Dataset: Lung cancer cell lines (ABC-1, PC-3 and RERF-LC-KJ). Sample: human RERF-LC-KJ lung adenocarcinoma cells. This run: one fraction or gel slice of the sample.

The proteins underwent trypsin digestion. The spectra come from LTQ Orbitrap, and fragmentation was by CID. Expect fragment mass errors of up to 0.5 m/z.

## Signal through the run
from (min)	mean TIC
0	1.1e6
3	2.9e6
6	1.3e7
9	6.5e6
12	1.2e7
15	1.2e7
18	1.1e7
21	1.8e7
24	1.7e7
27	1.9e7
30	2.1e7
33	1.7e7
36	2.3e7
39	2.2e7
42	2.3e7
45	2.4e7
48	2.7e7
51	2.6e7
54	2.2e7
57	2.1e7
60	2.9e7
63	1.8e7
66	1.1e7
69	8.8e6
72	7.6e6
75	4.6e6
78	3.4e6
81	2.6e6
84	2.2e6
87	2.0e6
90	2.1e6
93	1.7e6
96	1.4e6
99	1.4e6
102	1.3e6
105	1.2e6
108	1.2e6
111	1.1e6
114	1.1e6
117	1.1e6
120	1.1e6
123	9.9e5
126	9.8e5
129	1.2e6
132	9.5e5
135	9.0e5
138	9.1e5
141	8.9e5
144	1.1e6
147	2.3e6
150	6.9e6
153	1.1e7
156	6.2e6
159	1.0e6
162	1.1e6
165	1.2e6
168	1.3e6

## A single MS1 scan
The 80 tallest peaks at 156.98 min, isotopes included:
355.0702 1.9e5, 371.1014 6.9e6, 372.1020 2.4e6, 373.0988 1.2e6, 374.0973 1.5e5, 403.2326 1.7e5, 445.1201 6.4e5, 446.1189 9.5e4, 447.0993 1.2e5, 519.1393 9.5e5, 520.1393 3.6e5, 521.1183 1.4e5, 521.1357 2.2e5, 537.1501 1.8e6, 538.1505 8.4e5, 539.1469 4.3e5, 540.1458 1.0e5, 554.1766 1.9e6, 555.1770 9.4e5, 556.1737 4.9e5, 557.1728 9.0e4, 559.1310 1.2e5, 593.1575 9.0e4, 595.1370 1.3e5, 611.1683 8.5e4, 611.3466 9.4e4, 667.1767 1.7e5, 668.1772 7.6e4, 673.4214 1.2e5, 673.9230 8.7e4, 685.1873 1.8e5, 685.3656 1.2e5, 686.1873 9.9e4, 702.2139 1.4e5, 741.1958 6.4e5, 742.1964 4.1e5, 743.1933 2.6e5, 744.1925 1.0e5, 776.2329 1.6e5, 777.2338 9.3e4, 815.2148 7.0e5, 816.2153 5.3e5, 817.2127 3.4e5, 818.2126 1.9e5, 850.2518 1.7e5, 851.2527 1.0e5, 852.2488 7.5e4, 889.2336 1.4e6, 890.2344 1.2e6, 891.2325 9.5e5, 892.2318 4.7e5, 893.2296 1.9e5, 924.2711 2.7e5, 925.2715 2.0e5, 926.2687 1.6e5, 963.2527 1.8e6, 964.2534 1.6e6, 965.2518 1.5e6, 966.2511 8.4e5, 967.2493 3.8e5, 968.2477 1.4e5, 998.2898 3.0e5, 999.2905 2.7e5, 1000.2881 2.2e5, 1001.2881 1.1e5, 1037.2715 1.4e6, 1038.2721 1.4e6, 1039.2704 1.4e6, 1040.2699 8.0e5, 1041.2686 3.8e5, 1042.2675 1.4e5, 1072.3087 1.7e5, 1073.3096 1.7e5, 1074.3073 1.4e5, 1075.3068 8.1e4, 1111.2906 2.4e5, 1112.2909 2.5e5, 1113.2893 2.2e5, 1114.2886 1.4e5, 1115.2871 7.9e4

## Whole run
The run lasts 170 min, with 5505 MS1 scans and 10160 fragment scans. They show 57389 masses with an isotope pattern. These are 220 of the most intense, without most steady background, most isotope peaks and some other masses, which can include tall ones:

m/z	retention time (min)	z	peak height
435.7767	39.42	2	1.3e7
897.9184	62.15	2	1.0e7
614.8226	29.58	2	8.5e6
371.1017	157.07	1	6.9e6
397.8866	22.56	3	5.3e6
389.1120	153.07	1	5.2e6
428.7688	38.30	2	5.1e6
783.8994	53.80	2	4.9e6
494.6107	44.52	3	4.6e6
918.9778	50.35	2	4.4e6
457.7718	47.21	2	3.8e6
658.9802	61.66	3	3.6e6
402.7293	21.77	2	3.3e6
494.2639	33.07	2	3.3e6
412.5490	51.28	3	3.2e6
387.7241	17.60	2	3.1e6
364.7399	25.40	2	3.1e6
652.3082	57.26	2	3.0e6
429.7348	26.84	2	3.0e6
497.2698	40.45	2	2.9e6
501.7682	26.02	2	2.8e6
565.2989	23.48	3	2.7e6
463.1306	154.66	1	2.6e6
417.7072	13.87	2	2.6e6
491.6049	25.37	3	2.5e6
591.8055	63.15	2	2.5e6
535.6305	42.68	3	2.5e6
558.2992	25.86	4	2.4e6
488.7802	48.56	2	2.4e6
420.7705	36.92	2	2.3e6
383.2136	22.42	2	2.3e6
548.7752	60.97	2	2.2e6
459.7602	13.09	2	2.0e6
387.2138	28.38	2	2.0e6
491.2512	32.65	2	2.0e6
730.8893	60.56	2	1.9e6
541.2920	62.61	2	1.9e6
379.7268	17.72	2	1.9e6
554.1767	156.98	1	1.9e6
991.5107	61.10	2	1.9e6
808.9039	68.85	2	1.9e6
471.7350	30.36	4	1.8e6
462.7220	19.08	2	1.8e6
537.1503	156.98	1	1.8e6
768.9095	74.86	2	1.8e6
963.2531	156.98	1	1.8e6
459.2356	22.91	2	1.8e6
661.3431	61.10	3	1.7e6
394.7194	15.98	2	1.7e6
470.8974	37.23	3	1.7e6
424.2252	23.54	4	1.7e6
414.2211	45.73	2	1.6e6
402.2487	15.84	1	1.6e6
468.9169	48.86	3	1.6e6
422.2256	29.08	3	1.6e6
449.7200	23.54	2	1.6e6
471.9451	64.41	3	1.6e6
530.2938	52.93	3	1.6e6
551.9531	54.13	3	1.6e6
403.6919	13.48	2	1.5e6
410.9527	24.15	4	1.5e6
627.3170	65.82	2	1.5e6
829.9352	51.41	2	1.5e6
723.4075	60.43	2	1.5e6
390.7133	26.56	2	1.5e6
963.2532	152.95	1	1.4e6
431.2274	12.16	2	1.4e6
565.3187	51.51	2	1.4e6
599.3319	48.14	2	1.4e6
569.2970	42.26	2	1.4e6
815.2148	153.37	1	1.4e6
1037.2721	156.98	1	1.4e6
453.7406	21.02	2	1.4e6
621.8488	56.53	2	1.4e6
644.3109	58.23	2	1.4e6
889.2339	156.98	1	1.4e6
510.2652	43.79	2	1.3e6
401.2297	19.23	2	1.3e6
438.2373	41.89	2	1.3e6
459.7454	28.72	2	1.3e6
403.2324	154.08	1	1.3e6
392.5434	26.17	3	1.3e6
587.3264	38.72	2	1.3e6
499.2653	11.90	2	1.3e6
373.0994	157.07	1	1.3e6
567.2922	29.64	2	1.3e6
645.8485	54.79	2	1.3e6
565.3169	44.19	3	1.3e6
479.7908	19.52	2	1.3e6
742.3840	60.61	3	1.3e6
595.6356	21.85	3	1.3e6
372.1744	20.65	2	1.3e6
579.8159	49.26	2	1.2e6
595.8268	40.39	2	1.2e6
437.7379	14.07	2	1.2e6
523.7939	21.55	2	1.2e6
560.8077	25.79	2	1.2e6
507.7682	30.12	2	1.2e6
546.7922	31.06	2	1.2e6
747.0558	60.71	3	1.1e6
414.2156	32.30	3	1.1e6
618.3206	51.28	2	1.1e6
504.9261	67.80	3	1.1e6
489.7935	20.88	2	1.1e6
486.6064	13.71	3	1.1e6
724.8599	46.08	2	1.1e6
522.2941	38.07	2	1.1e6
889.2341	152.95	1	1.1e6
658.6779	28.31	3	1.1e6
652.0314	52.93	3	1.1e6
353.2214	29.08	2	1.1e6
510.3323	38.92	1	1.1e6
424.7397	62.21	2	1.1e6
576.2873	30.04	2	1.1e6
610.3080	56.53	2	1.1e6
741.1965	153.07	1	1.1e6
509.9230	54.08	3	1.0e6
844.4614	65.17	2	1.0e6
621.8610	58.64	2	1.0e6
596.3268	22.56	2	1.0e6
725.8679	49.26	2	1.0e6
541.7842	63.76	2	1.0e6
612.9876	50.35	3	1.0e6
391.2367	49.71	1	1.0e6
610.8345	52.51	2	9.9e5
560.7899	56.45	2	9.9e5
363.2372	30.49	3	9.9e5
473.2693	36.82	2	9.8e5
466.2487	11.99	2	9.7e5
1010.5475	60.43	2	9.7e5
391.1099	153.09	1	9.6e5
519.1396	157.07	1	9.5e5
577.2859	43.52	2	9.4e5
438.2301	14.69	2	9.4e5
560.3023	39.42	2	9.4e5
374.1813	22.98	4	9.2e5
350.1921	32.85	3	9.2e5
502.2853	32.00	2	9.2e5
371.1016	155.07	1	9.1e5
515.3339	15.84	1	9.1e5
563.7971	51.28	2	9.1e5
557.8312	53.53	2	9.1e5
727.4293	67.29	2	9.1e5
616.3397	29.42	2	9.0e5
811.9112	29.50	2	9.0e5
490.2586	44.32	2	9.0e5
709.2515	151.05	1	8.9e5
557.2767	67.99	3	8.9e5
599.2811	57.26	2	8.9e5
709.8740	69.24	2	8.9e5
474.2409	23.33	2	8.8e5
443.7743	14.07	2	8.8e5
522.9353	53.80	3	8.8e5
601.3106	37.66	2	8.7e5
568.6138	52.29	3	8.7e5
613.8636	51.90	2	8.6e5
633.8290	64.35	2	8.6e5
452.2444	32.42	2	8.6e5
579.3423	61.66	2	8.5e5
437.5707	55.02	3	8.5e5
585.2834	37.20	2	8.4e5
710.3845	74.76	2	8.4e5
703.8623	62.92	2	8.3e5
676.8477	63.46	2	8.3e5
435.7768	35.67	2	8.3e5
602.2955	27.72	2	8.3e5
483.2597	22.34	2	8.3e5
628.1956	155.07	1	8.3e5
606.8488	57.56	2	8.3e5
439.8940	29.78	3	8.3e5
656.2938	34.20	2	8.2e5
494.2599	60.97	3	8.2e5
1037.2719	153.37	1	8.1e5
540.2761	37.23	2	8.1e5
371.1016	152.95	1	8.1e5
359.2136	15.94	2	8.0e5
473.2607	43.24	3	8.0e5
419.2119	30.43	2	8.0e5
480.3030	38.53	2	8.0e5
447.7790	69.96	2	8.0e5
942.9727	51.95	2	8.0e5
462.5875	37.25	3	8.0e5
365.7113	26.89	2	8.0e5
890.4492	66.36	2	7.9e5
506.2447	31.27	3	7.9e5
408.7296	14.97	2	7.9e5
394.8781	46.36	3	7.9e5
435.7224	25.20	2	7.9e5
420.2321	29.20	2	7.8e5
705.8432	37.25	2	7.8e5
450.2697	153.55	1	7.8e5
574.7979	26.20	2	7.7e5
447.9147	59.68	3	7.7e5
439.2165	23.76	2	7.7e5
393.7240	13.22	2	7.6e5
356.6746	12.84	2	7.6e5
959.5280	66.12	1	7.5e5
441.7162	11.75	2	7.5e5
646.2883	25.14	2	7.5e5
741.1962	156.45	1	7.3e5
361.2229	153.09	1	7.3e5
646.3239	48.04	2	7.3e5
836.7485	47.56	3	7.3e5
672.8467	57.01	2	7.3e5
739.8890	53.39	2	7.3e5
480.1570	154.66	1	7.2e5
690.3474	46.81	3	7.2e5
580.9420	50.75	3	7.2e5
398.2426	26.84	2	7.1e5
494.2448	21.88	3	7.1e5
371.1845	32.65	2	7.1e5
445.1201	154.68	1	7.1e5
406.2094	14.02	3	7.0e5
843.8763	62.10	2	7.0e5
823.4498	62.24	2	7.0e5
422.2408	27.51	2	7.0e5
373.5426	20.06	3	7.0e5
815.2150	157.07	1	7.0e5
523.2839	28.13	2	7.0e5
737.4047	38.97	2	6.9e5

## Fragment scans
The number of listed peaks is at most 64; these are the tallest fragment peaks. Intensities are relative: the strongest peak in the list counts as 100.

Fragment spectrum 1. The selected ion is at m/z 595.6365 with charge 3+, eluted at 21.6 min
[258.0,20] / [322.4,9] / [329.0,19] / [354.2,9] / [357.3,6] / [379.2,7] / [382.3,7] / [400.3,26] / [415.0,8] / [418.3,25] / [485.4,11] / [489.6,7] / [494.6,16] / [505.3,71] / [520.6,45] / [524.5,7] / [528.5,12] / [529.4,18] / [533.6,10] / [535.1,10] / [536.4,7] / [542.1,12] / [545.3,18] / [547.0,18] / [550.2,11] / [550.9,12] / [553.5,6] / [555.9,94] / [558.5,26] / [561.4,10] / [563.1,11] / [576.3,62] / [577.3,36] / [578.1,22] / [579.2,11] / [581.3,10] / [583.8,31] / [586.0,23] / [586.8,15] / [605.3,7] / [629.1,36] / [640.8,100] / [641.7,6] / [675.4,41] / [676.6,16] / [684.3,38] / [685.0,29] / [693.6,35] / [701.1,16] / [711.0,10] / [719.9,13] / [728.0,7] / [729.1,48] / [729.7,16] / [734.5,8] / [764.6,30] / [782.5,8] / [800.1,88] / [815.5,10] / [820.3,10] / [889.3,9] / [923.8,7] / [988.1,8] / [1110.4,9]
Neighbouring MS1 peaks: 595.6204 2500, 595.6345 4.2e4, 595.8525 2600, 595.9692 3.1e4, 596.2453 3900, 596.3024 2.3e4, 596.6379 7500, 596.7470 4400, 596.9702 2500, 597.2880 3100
Sequence: GEAAAERPGEAAVASSPSK (secure, 99%)
From: Myristoylated alanine-rich C-kinase substrate (MARCKS, P29966)
Assigned peaks: 640.8 b14++, 555.9 b12++, 800.1 y17++, 505.3 y5+, 576.3 y6+, 729.1 y15++, 520.6 b11++, 675.4 y7+, 684.3 b15++, 629.1 y13++, 693.6 y14++, 764.6 y16++, 418.3 y4+, 258.0 b3+, 329.0 b4+, 529.4 b6+, 547.0 b12-H2O++, 676.6 y7+ isotope, 550.9 y12++, 820.3 b18++, 1110.4 b12+, 782.5 b8+, 728.0 b16++, 382.3 b5-H2O+, 605.3 b13++

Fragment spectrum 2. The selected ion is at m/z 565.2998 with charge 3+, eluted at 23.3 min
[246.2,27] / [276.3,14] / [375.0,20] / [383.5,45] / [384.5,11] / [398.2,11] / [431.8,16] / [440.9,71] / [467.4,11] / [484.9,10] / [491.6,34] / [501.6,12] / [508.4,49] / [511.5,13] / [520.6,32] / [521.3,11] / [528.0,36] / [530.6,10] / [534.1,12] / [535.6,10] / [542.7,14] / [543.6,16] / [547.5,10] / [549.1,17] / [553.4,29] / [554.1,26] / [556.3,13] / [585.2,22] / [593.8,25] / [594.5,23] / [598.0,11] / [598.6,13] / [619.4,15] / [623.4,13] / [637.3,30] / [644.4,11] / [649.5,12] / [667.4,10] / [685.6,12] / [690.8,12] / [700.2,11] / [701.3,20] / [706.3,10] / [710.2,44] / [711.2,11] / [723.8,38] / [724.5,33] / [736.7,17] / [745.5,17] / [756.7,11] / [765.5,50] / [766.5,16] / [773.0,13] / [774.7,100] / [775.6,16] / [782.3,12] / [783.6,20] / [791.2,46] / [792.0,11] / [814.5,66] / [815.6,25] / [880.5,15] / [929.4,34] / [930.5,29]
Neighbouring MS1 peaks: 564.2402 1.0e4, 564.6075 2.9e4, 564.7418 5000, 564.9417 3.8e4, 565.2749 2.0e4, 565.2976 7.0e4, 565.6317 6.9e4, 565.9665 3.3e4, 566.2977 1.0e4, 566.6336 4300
Sequence: LGGK(me3)LSSEDKETMEK (probable, 85%); or something unlisted (outside chance, 15%)
From: Endoplasmic reticulum chaperone BiP (HSPA5, P11021)
Assigned peaks: 774.7 b14++, 440.9 y7++, 814.5 b8+, 765.5 y6+, 508.4 y4+, 791.2 y14++, 383.5 y6++, 710.2 b13++, 528.0 y14+++, 929.4 b9+, 637.3 y5+, 815.6 b8+ isotope, 549.1 y9++, 766.5 y6+ isotope, 880.5 y7+, 276.3 y2+, 598.6 b6+, 511.5 b5+, 398.2 b4+, 644.4 b12++

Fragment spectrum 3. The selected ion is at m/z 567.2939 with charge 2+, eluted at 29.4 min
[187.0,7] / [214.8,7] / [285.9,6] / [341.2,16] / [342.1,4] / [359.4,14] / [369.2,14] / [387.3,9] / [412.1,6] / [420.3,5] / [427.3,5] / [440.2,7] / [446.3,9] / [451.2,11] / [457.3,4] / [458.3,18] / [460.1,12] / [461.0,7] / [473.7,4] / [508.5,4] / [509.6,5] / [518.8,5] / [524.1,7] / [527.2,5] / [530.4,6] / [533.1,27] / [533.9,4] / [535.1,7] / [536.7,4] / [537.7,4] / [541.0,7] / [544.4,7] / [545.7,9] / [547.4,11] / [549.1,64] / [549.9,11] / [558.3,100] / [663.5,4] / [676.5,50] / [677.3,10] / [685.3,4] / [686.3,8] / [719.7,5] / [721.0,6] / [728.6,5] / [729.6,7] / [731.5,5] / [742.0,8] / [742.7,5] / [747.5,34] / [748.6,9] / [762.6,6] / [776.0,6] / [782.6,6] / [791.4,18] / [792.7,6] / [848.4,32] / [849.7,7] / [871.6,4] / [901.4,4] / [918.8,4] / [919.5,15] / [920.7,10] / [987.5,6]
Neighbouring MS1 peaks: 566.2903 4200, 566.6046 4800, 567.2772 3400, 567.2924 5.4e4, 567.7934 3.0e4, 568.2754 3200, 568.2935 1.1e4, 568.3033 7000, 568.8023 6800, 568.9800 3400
Sequence: VDATAETDLAK (secure, 99%)
From: Protein disulfide-isomerase A4 (PDIA4, P13667)
Assigned peaks: 558.3 precursor-H2O++, 676.5 y6+, 747.5 y7+, 848.4 y8+, 458.3 b5+, 919.5 y9+, 369.2 b4-H2O+, 359.4 a4+, 547.4 y5+, 677.3 y6+ isotope, 446.3 y4+, 748.6 y7+ isotope, 387.3 b4+, 440.2 b5-H2O+, 530.4 y5-NH3+, 987.5 b10+

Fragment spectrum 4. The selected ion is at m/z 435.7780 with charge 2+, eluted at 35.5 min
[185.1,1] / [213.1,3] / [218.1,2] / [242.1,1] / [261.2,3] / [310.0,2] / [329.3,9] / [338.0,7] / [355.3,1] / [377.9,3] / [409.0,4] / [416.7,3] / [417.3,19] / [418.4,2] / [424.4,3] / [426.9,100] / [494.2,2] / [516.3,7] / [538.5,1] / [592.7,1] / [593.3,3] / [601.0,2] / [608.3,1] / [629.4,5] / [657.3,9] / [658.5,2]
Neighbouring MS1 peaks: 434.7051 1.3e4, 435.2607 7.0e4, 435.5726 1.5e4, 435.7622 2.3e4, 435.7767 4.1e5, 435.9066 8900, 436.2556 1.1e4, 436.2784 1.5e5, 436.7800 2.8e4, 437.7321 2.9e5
Sequence: QLIVGVNK (secure, 98%)
From: Elongation factor 1-alpha 1 (EEF1A1, P68104) (or a close relative)
Assigned peaks: 426.9 precursor-H2O++, 417.3 y4+, 516.3 y5+, 629.4 y6+, 261.2 y2+, 418.4 y4+ isotope, 355.3 b3+

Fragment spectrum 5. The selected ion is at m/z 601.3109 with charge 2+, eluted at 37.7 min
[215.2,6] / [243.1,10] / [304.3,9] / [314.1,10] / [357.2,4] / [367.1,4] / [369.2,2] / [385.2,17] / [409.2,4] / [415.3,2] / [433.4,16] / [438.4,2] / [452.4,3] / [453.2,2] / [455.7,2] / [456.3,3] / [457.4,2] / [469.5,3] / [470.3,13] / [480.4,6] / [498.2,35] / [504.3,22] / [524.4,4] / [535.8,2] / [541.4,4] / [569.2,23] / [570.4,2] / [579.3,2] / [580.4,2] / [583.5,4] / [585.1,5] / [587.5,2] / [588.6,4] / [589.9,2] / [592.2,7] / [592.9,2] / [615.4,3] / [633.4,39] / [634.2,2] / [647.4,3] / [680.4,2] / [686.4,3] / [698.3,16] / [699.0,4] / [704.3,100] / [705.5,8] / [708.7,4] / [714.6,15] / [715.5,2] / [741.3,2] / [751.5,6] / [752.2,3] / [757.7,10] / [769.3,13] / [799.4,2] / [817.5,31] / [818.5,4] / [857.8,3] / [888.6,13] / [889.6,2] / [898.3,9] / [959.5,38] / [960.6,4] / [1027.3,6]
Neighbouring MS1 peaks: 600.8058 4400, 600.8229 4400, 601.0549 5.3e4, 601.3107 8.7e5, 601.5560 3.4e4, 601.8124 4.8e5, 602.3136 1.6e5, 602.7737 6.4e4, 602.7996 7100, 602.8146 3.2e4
Sequence: LEAAIAEAEER (secure, 99%)
From: Keratin, type II cytoskeletal 7 (KRT7, P08729) (or a close relative)
Assigned peaks: 704.3 y6+, 633.4 y5+, 959.5 y9+, 498.2 b5+, 817.5 y7+, 569.2 b6+, 504.3 y4+, 385.2 b4+, 433.4 y3+, 698.3 b7+, 470.3 a5+, 769.3 b8+, 888.6 y8+, 314.1 b3+, 243.1 b2+, 898.3 b9+, 304.3 y2+, 705.5 y6+ isotope, 1027.3 b10+, 215.2 a2+, 409.2 y7++, 960.6 y9+ isotope, 818.5 y7+ isotope, 541.4 a6+, 367.1 b4-H2O+, 357.2 a4+, 615.4 y5-H2O+, 686.4 y6-H2O+, 680.4 b7-H2O+, 634.2 y5+ isotope, 570.4 b6+ isotope, 889.6 y8+ isotope

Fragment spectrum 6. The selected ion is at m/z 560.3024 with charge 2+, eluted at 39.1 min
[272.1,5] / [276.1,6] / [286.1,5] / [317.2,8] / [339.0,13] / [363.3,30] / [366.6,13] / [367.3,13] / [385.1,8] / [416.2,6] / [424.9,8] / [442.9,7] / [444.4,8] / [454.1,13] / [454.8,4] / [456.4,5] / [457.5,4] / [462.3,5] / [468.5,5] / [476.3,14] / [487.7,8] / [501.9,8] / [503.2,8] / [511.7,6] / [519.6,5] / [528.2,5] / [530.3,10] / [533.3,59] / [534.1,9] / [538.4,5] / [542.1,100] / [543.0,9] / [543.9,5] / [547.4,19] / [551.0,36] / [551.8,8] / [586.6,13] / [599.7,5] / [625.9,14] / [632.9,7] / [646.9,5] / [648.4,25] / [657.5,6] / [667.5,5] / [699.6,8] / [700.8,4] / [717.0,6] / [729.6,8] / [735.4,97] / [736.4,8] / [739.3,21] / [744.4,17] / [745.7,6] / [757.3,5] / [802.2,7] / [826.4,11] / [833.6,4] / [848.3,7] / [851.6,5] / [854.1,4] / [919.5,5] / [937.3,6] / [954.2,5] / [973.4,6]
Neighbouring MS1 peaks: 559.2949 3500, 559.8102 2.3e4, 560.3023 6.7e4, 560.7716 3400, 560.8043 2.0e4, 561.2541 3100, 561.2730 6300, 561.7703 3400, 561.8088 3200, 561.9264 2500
Sequence: EAALSTALSEK (secure, 99%)
From: Prelamin-A/C (LMNA, P02545)
Assigned peaks: 735.4 y7+, 551.0 precursor-H2O++, 363.3 y3+, 648.4 y6+, 547.4 y5+, 476.3 y4+, 367.3 b4-H2O+, 826.4 b9-H2O+, 530.3 y5-NH3+, 385.1 b4+, 736.4 y7+ isotope, 272.1 b3+, 919.5 y9+

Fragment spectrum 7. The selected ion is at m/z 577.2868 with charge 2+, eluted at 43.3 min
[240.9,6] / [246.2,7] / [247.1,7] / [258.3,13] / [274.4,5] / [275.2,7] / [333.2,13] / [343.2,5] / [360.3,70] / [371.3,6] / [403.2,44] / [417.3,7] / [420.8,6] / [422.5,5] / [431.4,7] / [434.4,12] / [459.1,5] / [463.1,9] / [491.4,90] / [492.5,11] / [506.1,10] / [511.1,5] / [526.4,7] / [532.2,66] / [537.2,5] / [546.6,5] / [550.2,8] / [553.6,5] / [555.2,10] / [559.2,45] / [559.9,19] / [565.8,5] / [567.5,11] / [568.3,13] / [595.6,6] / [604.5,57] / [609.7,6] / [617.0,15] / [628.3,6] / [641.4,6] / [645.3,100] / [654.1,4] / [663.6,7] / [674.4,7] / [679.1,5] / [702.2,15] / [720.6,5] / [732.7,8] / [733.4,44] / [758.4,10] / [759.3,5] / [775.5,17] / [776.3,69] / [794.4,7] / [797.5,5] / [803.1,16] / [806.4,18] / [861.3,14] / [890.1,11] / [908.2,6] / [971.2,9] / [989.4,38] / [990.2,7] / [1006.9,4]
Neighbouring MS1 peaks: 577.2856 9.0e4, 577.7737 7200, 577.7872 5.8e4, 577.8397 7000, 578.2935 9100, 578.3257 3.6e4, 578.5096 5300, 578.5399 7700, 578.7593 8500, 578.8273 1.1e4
Sequence: EYQELMNVK (secure, 99%)
From: Keratin, type II cytoskeletal 8 (KRT8, P05787) (or a close relative)
Assigned peaks: 645.3 b5-H2O+, 491.4 y4+, 360.3 y3+, 532.2 b4-H2O+, 604.5 y5+, 403.2 b3-H2O+, 733.4 y6+, 568.3 precursor-H2O++, 492.5 y4+ isotope, 550.2 b4+, 275.2 b2-H2O+, 431.4 y7++, 246.2 y2+, 794.4 b6+, 343.2 y3-NH3+

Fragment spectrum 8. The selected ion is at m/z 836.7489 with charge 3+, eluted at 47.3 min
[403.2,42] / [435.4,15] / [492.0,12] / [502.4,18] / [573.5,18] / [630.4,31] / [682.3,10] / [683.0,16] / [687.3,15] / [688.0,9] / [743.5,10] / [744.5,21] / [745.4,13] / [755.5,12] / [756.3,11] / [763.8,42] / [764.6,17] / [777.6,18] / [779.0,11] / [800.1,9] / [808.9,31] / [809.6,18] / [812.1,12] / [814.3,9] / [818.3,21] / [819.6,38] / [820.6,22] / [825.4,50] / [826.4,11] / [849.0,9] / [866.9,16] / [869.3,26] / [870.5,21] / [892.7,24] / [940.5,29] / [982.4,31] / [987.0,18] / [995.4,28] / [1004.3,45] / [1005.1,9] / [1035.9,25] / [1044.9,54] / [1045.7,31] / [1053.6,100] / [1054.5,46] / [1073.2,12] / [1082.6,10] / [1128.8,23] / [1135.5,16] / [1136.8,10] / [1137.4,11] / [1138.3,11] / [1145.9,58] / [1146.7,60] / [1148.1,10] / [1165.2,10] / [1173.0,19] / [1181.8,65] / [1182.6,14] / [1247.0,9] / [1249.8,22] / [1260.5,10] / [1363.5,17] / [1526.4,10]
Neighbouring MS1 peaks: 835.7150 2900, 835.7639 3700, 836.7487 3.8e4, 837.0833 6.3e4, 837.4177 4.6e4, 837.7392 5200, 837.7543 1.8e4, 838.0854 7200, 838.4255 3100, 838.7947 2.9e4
Sequence: TSRPENAIIYNNNEDFQVGQAK (secure, 99%)
From: Transketolase (TKT, P29401)
Assigned peaks: 1053.6 b18++, 1181.8 b21++, 1145.9 b20++ or b10+, 1004.3 b17++, 403.2 y4+, 763.8 y13++, 630.4 y6+, 808.9 b14++, 982.4 b9+, 869.3 b8+, 892.7 y8+, 1249.8 y11+, 744.5 b13++, 573.5 b10++, 502.4 y5+, 777.6 y7+, 1363.5 y12+, 866.9 b15++, 1135.5 y10+, 687.3 b12++, 435.4 b8++, 492.0 b9++, 1073.2 b19-H2O++, 682.3 y12++, 800.1 b14-H2O++

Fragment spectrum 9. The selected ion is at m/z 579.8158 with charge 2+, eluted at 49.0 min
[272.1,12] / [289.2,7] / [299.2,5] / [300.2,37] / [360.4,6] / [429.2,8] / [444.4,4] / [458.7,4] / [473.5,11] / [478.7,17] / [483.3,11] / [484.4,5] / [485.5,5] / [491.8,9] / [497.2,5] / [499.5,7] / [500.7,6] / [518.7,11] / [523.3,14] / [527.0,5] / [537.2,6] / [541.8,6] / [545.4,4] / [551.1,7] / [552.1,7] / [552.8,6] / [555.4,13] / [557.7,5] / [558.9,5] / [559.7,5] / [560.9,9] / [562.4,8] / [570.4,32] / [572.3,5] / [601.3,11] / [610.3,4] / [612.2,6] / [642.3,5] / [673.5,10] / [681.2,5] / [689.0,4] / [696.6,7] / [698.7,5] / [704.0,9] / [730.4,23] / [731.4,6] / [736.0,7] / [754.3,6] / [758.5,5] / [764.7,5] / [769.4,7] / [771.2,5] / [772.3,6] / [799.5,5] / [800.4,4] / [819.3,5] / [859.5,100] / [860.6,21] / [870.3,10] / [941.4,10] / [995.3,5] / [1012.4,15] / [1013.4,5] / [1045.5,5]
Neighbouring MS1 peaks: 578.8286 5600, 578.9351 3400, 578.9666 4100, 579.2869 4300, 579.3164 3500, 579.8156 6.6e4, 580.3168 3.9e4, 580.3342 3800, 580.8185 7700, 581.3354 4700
Sequence: LWEEQLAAAK (secure, 99%)
From: Glucosidase 2 subunit beta (PRKCSH, P14314)
Assigned peaks: 859.5 y8+, 300.2 b2+, 570.4 precursor-H2O++, 730.4 y7+, 860.6 y8+ isotope, 1012.4 b9+, 523.3 y9++, 272.1 a2+ or y3-NH3+, 601.3 y6+, 473.5 y5+, 870.3 b7+, 941.4 b8+, 429.2 b3+, 289.2 y3+, 731.4 y7+ isotope, 1045.5 y9+, 1013.4 b9+ isotope, 799.5 b6+

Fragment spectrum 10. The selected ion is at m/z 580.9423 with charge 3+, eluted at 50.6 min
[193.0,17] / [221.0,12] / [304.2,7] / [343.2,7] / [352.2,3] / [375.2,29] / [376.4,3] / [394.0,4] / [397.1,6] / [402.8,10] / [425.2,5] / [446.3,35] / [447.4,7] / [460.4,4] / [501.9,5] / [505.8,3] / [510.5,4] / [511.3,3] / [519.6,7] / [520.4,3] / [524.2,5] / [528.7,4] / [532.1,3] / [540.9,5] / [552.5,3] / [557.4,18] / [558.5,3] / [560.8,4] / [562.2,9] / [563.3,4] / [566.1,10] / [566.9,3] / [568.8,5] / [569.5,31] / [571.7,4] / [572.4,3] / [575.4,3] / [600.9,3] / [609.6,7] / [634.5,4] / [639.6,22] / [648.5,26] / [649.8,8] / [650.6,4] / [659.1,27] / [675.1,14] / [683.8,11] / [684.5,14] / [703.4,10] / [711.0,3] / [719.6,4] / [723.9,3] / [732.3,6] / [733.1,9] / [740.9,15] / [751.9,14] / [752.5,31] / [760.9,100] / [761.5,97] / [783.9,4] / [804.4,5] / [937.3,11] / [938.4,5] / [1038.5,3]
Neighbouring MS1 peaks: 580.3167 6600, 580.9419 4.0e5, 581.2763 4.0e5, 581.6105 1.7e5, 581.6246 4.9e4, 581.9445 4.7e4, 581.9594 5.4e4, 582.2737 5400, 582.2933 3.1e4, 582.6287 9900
Sequence: GYGFVHFETQEAAER (secure, 99%)
From: Polyadenylate-binding protein 1 (PABPC1, P11940)
Assigned peaks: 760.9 y13++, 446.3 y4+, 375.2 y3+, 659.1 y11++, 648.5 b11++, 557.4 y5-H2O+, 193.0 a2+, 751.9 y13-H2O++, 675.1 b12-H2O++, 221.0 b2+, 683.8 b12++, 937.3 b8+, 703.4 y6+, 402.8 y7++, 562.2 y14+++, 304.2 y2+, 447.4 y4+ isotope, 732.3 y12++, 524.2 b5+, 938.4 b8+ isotope, 540.9 y9++, 804.4 y7+, 425.2 b4+, 719.6 b13++, 783.9 b14++, 1038.5 b9+, 558.5 y5-H2O+ isotope, 376.4 y3+ isotope

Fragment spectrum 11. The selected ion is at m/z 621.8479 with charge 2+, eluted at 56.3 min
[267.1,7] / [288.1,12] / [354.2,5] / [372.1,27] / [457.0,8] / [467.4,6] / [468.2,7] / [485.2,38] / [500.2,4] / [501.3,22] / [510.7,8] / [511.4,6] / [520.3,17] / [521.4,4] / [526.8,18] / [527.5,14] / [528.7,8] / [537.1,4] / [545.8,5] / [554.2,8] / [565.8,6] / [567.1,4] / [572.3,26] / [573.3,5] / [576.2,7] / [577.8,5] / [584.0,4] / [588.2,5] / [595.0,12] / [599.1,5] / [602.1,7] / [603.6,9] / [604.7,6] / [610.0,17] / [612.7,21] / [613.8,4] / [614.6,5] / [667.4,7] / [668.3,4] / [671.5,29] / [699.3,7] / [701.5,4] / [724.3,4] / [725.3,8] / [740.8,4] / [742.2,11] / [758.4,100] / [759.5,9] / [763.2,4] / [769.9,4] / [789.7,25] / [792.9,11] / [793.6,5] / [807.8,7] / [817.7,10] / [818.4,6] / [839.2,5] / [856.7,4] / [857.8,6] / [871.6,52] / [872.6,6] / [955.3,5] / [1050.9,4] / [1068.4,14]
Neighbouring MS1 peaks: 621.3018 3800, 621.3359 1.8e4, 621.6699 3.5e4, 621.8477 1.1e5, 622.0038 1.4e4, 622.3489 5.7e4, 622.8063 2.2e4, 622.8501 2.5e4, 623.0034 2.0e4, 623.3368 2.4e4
Sequence: DAGQISGLNVLR (secure, 99%)
From: Stress-70 protein, mitochondrial (HSPA9, P38646)
Assigned peaks: 758.4 y7+, 871.6 y8+, 485.2 b5+, 671.5 y6+, 372.1 b4+, 572.3 b6+, 501.3 y4+, 612.7 precursor-H2O++, 1068.4 b11+, 288.1 y2+, 742.2 b8+, 759.5 y7+ isotope, 457.0 a5+, 554.2 b6-H2O+, 725.3 b8-NH3+, 468.2 b5-NH3+, 872.6 y8+ isotope, 614.6 y5+, 573.3 b6+ isotope, 955.3 b10+, 354.2 b4-H2O+, 724.3 b8-H2O+

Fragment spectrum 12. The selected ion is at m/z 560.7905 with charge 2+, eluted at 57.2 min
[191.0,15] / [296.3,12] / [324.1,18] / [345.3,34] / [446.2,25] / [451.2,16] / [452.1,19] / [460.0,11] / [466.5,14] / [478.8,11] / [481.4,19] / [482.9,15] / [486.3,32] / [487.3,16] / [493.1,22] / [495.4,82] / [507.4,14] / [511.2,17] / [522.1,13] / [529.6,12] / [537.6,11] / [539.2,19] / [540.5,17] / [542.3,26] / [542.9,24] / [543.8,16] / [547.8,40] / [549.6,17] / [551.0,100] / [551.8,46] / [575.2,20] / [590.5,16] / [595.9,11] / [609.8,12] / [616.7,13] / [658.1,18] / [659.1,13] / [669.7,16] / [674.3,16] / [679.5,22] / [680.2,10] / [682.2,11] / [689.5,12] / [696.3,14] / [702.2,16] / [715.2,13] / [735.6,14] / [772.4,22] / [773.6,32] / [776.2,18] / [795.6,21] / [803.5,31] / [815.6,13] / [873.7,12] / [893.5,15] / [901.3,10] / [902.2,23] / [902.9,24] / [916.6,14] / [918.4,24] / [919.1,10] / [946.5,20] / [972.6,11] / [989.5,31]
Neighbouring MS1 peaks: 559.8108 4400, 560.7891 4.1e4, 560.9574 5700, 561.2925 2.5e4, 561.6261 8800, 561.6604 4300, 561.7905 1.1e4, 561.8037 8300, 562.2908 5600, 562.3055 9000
Sequence: SMVEDITGLR (secure, 98%)
From: Desmoplakin (DSP, P15924)
Assigned peaks: 345.3 y3+, 803.5 y7+, 446.2 y4+, 946.5 b9+, 452.1 y8++, 674.3 y6+, 191.0 a2+

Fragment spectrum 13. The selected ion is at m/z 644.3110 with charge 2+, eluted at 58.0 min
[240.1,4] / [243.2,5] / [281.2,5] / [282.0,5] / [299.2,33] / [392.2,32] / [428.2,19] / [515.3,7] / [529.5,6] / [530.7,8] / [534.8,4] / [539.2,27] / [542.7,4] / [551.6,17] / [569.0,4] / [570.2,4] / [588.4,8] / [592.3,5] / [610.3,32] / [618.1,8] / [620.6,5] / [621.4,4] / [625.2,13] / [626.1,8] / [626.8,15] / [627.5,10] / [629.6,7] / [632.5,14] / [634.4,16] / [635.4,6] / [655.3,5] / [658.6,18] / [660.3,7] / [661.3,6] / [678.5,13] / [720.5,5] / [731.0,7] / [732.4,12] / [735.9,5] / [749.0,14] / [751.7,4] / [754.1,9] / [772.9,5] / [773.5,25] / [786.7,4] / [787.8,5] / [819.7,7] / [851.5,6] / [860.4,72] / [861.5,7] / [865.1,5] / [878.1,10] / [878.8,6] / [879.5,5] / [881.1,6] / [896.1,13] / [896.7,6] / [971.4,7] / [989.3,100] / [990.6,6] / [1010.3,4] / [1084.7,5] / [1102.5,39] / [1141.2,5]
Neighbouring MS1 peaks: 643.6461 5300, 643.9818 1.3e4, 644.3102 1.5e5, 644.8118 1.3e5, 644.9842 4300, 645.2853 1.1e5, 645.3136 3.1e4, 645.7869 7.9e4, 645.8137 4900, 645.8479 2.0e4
Sequence: NALESYAFNMK (secure, 99%)
From: Heat shock 70 kDa protein 1A (HSPA1A, P0DMV8) (or a close relative)
Assigned peaks: 989.3 y8+, 860.4 y7+, 1102.5 y9+, 299.2 b3+, 392.2 y3+, 610.3 y5+, 539.2 y4+, 773.5 y6+, 428.2 b4+, 551.6 y9++, 732.4 b7-NH3+, 861.5 y7+ isotope, 971.4 y8-H2O+, 515.3 b5+, 660.3 b6-H2O+, 282.0 b3-NH3+, 879.5 b8-NH3+, 281.2 b3-H2O+, 592.3 y5-H2O+

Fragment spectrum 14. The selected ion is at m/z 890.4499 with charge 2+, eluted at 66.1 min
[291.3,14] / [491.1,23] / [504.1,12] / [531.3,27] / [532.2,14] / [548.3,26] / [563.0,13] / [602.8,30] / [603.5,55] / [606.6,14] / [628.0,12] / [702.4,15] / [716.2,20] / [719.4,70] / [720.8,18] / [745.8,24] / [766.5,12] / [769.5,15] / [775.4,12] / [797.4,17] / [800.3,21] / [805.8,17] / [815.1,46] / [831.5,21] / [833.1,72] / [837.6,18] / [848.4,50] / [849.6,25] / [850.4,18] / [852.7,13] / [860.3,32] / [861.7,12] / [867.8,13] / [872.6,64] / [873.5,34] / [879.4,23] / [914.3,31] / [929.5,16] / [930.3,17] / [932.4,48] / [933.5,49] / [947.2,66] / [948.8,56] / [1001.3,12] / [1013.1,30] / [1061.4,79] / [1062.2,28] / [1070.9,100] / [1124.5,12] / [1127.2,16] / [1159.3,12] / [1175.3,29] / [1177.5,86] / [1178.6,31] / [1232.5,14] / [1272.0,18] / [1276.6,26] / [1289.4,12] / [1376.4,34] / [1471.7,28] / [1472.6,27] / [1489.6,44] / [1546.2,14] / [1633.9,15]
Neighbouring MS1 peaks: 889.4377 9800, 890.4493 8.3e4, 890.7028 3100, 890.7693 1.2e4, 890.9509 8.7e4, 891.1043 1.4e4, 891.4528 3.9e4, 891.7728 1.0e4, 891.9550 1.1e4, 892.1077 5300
Sequence: GADFLVTEVENGGSLGSK (secure, 99%)
From: Pyruvate kinase PKM (PKM, P14618)
Assigned peaks: 1177.5 y12+, 1061.4 b10+, 833.1 b8+, 719.4 y8+, 947.2 y10+, 603.5 b6+, 848.4 y9+, 932.4 b9+, 1489.6 b15+, 1376.4 b14+, 1178.6 y12+ isotope, 914.3 b9-H2O+, 1175.3 b11+, 1471.7 b15-H2O+, 1062.2 b10+ isotope, 531.3 y6-NH3+, 1276.6 y13+, 548.3 y6+, 849.6 y9+ isotope, 491.1 y5+, 930.3 y10-NH3+, 1633.9 b17+ or y16-H2O+, 1232.5 b12+, 1289.4 b13+, 504.1 b5+

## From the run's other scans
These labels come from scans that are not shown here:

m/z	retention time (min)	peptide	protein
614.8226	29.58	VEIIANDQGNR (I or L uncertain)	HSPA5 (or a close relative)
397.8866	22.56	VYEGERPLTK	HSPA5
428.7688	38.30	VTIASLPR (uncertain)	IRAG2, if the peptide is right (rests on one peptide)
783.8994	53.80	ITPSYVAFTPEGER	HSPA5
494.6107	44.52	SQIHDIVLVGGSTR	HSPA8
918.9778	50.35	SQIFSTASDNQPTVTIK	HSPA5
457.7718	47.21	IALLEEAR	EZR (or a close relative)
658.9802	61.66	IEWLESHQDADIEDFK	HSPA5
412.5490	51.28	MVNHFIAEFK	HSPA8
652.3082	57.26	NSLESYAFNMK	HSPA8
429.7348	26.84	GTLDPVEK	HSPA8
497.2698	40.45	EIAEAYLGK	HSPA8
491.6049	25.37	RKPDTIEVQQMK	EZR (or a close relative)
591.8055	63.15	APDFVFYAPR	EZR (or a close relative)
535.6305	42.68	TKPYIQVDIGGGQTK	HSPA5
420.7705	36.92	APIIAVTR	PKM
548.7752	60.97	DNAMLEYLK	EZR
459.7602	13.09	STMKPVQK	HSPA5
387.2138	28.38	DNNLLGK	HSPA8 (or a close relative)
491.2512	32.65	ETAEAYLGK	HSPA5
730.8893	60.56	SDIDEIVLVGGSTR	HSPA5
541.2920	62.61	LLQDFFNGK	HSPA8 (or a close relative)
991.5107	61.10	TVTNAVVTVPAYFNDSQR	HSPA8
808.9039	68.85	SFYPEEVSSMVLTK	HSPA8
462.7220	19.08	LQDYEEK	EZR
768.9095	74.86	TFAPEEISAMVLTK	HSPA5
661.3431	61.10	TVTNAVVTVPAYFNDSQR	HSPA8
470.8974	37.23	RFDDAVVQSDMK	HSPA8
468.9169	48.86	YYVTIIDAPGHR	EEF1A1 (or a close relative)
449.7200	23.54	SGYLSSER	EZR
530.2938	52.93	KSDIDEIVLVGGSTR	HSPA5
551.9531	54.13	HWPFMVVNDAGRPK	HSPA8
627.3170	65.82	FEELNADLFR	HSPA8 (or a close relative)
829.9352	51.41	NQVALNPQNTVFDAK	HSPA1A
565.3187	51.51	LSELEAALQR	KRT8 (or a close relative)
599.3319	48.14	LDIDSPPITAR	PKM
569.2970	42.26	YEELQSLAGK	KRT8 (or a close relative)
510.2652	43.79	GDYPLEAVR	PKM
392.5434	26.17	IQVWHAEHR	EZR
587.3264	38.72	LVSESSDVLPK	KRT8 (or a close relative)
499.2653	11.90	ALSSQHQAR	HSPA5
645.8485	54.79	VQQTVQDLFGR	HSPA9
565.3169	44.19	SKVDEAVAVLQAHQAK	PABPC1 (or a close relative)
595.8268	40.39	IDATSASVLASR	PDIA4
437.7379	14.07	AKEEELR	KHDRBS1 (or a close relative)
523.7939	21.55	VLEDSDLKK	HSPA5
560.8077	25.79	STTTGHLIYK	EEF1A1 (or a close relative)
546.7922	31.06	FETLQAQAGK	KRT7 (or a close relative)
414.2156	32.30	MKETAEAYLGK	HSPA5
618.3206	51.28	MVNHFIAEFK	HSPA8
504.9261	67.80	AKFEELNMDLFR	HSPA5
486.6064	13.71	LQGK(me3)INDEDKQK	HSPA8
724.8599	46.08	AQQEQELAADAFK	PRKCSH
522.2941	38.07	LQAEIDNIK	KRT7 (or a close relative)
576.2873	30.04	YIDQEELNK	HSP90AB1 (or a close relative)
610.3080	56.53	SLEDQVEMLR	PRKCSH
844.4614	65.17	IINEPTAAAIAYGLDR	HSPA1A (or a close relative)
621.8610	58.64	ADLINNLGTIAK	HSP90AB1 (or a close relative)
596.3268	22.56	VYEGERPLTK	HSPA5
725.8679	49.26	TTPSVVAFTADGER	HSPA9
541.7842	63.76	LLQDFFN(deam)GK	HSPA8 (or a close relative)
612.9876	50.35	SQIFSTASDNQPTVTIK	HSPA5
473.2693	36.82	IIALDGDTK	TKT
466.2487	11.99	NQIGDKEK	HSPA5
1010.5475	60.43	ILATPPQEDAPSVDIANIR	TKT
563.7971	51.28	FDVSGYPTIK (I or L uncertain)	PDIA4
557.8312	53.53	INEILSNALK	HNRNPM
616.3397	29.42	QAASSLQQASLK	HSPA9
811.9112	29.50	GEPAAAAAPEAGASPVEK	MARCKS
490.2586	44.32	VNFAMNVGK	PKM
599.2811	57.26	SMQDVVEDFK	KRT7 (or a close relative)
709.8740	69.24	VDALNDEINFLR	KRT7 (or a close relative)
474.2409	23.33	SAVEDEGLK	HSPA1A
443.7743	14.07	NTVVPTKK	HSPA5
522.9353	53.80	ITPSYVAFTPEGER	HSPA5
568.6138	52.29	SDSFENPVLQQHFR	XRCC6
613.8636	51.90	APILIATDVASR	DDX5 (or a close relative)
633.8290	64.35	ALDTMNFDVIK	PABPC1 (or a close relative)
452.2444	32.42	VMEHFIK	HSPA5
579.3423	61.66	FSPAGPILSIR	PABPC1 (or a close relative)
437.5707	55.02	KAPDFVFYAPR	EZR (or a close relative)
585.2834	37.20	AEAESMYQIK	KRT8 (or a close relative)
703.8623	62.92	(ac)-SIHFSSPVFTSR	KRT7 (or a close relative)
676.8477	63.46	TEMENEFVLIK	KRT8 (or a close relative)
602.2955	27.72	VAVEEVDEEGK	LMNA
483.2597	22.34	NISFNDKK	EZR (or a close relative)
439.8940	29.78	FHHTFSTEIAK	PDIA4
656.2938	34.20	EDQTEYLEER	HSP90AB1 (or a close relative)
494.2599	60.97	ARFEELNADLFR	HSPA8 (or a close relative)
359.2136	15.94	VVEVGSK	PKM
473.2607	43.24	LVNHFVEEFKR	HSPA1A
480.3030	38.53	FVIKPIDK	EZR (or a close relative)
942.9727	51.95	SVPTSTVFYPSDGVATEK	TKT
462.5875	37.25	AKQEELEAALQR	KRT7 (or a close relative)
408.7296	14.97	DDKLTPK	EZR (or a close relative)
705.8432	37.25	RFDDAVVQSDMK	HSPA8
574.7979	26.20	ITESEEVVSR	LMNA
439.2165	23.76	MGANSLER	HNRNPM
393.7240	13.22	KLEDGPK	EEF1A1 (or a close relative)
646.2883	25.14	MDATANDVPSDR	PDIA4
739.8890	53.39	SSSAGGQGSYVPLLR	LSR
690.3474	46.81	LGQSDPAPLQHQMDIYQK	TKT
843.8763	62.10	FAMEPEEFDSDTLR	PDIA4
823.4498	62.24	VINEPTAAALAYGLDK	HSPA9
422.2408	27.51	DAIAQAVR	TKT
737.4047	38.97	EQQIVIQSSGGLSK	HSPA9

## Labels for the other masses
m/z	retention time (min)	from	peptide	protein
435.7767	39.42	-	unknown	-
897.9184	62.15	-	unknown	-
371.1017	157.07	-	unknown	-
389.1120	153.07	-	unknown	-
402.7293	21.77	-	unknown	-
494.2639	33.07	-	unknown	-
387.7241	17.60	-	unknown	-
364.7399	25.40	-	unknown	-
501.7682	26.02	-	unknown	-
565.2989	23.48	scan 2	LGGK(me3)LSSEDKETMEK	HSPA5
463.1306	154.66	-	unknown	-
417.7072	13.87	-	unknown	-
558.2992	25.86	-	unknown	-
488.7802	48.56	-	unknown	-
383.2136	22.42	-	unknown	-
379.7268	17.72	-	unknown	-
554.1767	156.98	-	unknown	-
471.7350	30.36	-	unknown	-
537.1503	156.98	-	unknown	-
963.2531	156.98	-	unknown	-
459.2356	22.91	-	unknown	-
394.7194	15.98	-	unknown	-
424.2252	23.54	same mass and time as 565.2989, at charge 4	LGGK(me3)LSSEDKETMEK	HSPA5
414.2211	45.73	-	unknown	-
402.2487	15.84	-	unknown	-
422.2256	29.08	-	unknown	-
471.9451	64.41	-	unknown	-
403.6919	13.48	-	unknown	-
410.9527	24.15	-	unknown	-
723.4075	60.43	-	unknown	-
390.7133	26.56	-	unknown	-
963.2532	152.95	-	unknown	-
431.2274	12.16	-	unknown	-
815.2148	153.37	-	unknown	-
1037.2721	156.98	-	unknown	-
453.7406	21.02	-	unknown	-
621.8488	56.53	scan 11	DAGQISGLNVLR	HSPA9
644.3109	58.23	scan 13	NALESYAFNMK	HSPA1A (or a close relative)
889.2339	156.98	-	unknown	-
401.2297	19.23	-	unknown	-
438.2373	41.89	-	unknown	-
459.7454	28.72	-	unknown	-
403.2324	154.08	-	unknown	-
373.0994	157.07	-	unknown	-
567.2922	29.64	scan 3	VDATAETDLAK	PDIA4
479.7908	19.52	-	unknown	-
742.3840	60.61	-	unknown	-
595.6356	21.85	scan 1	GEAAAERPGEAAVASSPSK	MARCKS
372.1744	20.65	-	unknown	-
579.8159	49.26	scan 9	LWEEQLAAAK	PRKCSH
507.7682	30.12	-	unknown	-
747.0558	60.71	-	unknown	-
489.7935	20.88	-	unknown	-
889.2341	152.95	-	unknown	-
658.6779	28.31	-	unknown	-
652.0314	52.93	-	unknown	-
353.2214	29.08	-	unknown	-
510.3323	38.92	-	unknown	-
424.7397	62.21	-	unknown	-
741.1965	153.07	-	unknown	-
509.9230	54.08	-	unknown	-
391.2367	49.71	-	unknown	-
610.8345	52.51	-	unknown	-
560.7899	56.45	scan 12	SMVEDITGLR	DSP
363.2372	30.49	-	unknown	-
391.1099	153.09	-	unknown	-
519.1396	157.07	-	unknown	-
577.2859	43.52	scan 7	EYQELMNVK	KRT8 (or a close relative)
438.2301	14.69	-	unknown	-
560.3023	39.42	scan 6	EAALSTALSEK	LMNA
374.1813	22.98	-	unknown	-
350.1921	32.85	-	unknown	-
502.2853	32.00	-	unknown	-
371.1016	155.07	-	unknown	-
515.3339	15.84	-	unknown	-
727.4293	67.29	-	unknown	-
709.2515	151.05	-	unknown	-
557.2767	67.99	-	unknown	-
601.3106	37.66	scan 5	LEAAIAEAEER	KRT7 (or a close relative)
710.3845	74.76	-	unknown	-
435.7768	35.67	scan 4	QLIVGVNK	EEF1A1 (or a close relative)
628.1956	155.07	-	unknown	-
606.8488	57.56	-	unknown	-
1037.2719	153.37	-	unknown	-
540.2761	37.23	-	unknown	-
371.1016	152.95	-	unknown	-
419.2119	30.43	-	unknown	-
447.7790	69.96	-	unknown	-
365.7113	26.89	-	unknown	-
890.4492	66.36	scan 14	GADFLVTEVENGGSLGSK	PKM
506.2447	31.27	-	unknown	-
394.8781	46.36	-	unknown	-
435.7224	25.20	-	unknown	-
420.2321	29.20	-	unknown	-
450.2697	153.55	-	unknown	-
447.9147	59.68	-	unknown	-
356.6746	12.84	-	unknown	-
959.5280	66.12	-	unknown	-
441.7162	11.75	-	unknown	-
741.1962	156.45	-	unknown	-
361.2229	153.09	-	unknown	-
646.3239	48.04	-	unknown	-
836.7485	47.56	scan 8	TSRPENAIIYNNNEDFQVGQAK	TKT
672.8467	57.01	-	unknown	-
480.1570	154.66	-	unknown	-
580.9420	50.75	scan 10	GYGFVHFETQEAAER	PABPC1
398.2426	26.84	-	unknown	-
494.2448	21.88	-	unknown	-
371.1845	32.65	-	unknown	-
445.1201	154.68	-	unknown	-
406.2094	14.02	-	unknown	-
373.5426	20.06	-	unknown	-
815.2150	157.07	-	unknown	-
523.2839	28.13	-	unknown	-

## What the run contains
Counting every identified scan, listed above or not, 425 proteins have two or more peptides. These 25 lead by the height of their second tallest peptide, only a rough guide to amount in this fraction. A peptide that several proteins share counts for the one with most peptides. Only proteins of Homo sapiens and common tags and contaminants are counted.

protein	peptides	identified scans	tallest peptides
Endoplasmic reticulum chaperone BiP (HSPA5, P11021)	40	158	8.5e6 6.9e6 5.8e6
Heat shock cognate 71 kDa protein (HSPA8, P11142)	29	122	5.9e6 4.6e6 4.3e6
Ezrin (EZR, P15311)	32	81	3.8e6 2.8e6 2.6e6
Elongation factor 1-alpha 1 (EEF1A1, P68104) (or a close relative)	12	20	2.5e6 2.3e6 1.6e6
Trypsin (P00761, Sus scrofa), a common contaminant	5	15	7.8e6 1.9e6 1.7e6
Pyruvate kinase PKM (PKM, P14618)	27	49	2.3e6 1.8e6 1.4e6
Heat shock 70 kDa protein 1A (HSPA1A, P0DMV8)	17	45	1.8e6 1.5e6 1.4e6
Stress-70 protein, mitochondrial (HSPA9, P38646)	30	54	1.5e6 1.4e6 1.3e6
Keratin, type II cytoskeletal 8 (KRT8, P05787)	29	46	1.6e6 1.4e6 1.4e6
Protein disulfide-isomerase A4 (PDIA4, P13667)	32	51	1.3e6 1.2e6 9.1e5
Keratin, type II cytoskeletal 7 (KRT7, P08729)	20	32	1.3e6 1.2e6 1.1e6
Heat shock protein HSP 90-beta (HSP90AB1, P08238)	28	40	1.3e6 1.1e6 1.0e6
Glucosidase 2 subunit beta (PRKCSH, P14314)	17	26	1.2e6 1.1e6 1.1e6
Transketolase (TKT, P29401)	13	18	9.8e5 9.7e5 8.0e5
Prelamin-A/C (LMNA, P02545)	39	53	1.0e6 9.4e5 8.6e5
Myristoylated alanine-rich C-kinase substrate (MARCKS, P29966)	11	18	1.3e6 9.0e5 7.9e5
Polyadenylate-binding protein 1 (PABPC1, P11940)	23	40	1.3e6 8.6e5 8.5e5
Heterogeneous nuclear ribonucleoprotein M (HNRNPM, P52272)	34	67	9.1e5 7.7e5 7.3e5
X-ray repair cross-complementing protein 6 (XRCC6, P12956)	20	29	8.7e5 6.4e5 5.8e5
Actin, cytoplasmic 1 (ACTB, P60709) (or a close relative)	11	16	6.5e5 6.2e5 5.4e5
Sciellin (SCEL, O95171)	31	39	5.9e5 5.3e5 5.2e5
Heterogeneous nuclear ribonucleoprotein Q (SYNCRIP, O60506)	19	26	6.0e5 5.3e5 5.2e5
TATA-binding protein-associated factor 2N (TAF15, Q92804)	11	13	4.7e5 4.6e5 3.5e5
Protein disulfide-isomerase (P4HB, P07237)	20	25	4.6e5 4.5e5 4.4e5
Zyxin (ZYX, Q15942)	8	13	6.0e5 4.4e5 3.6e5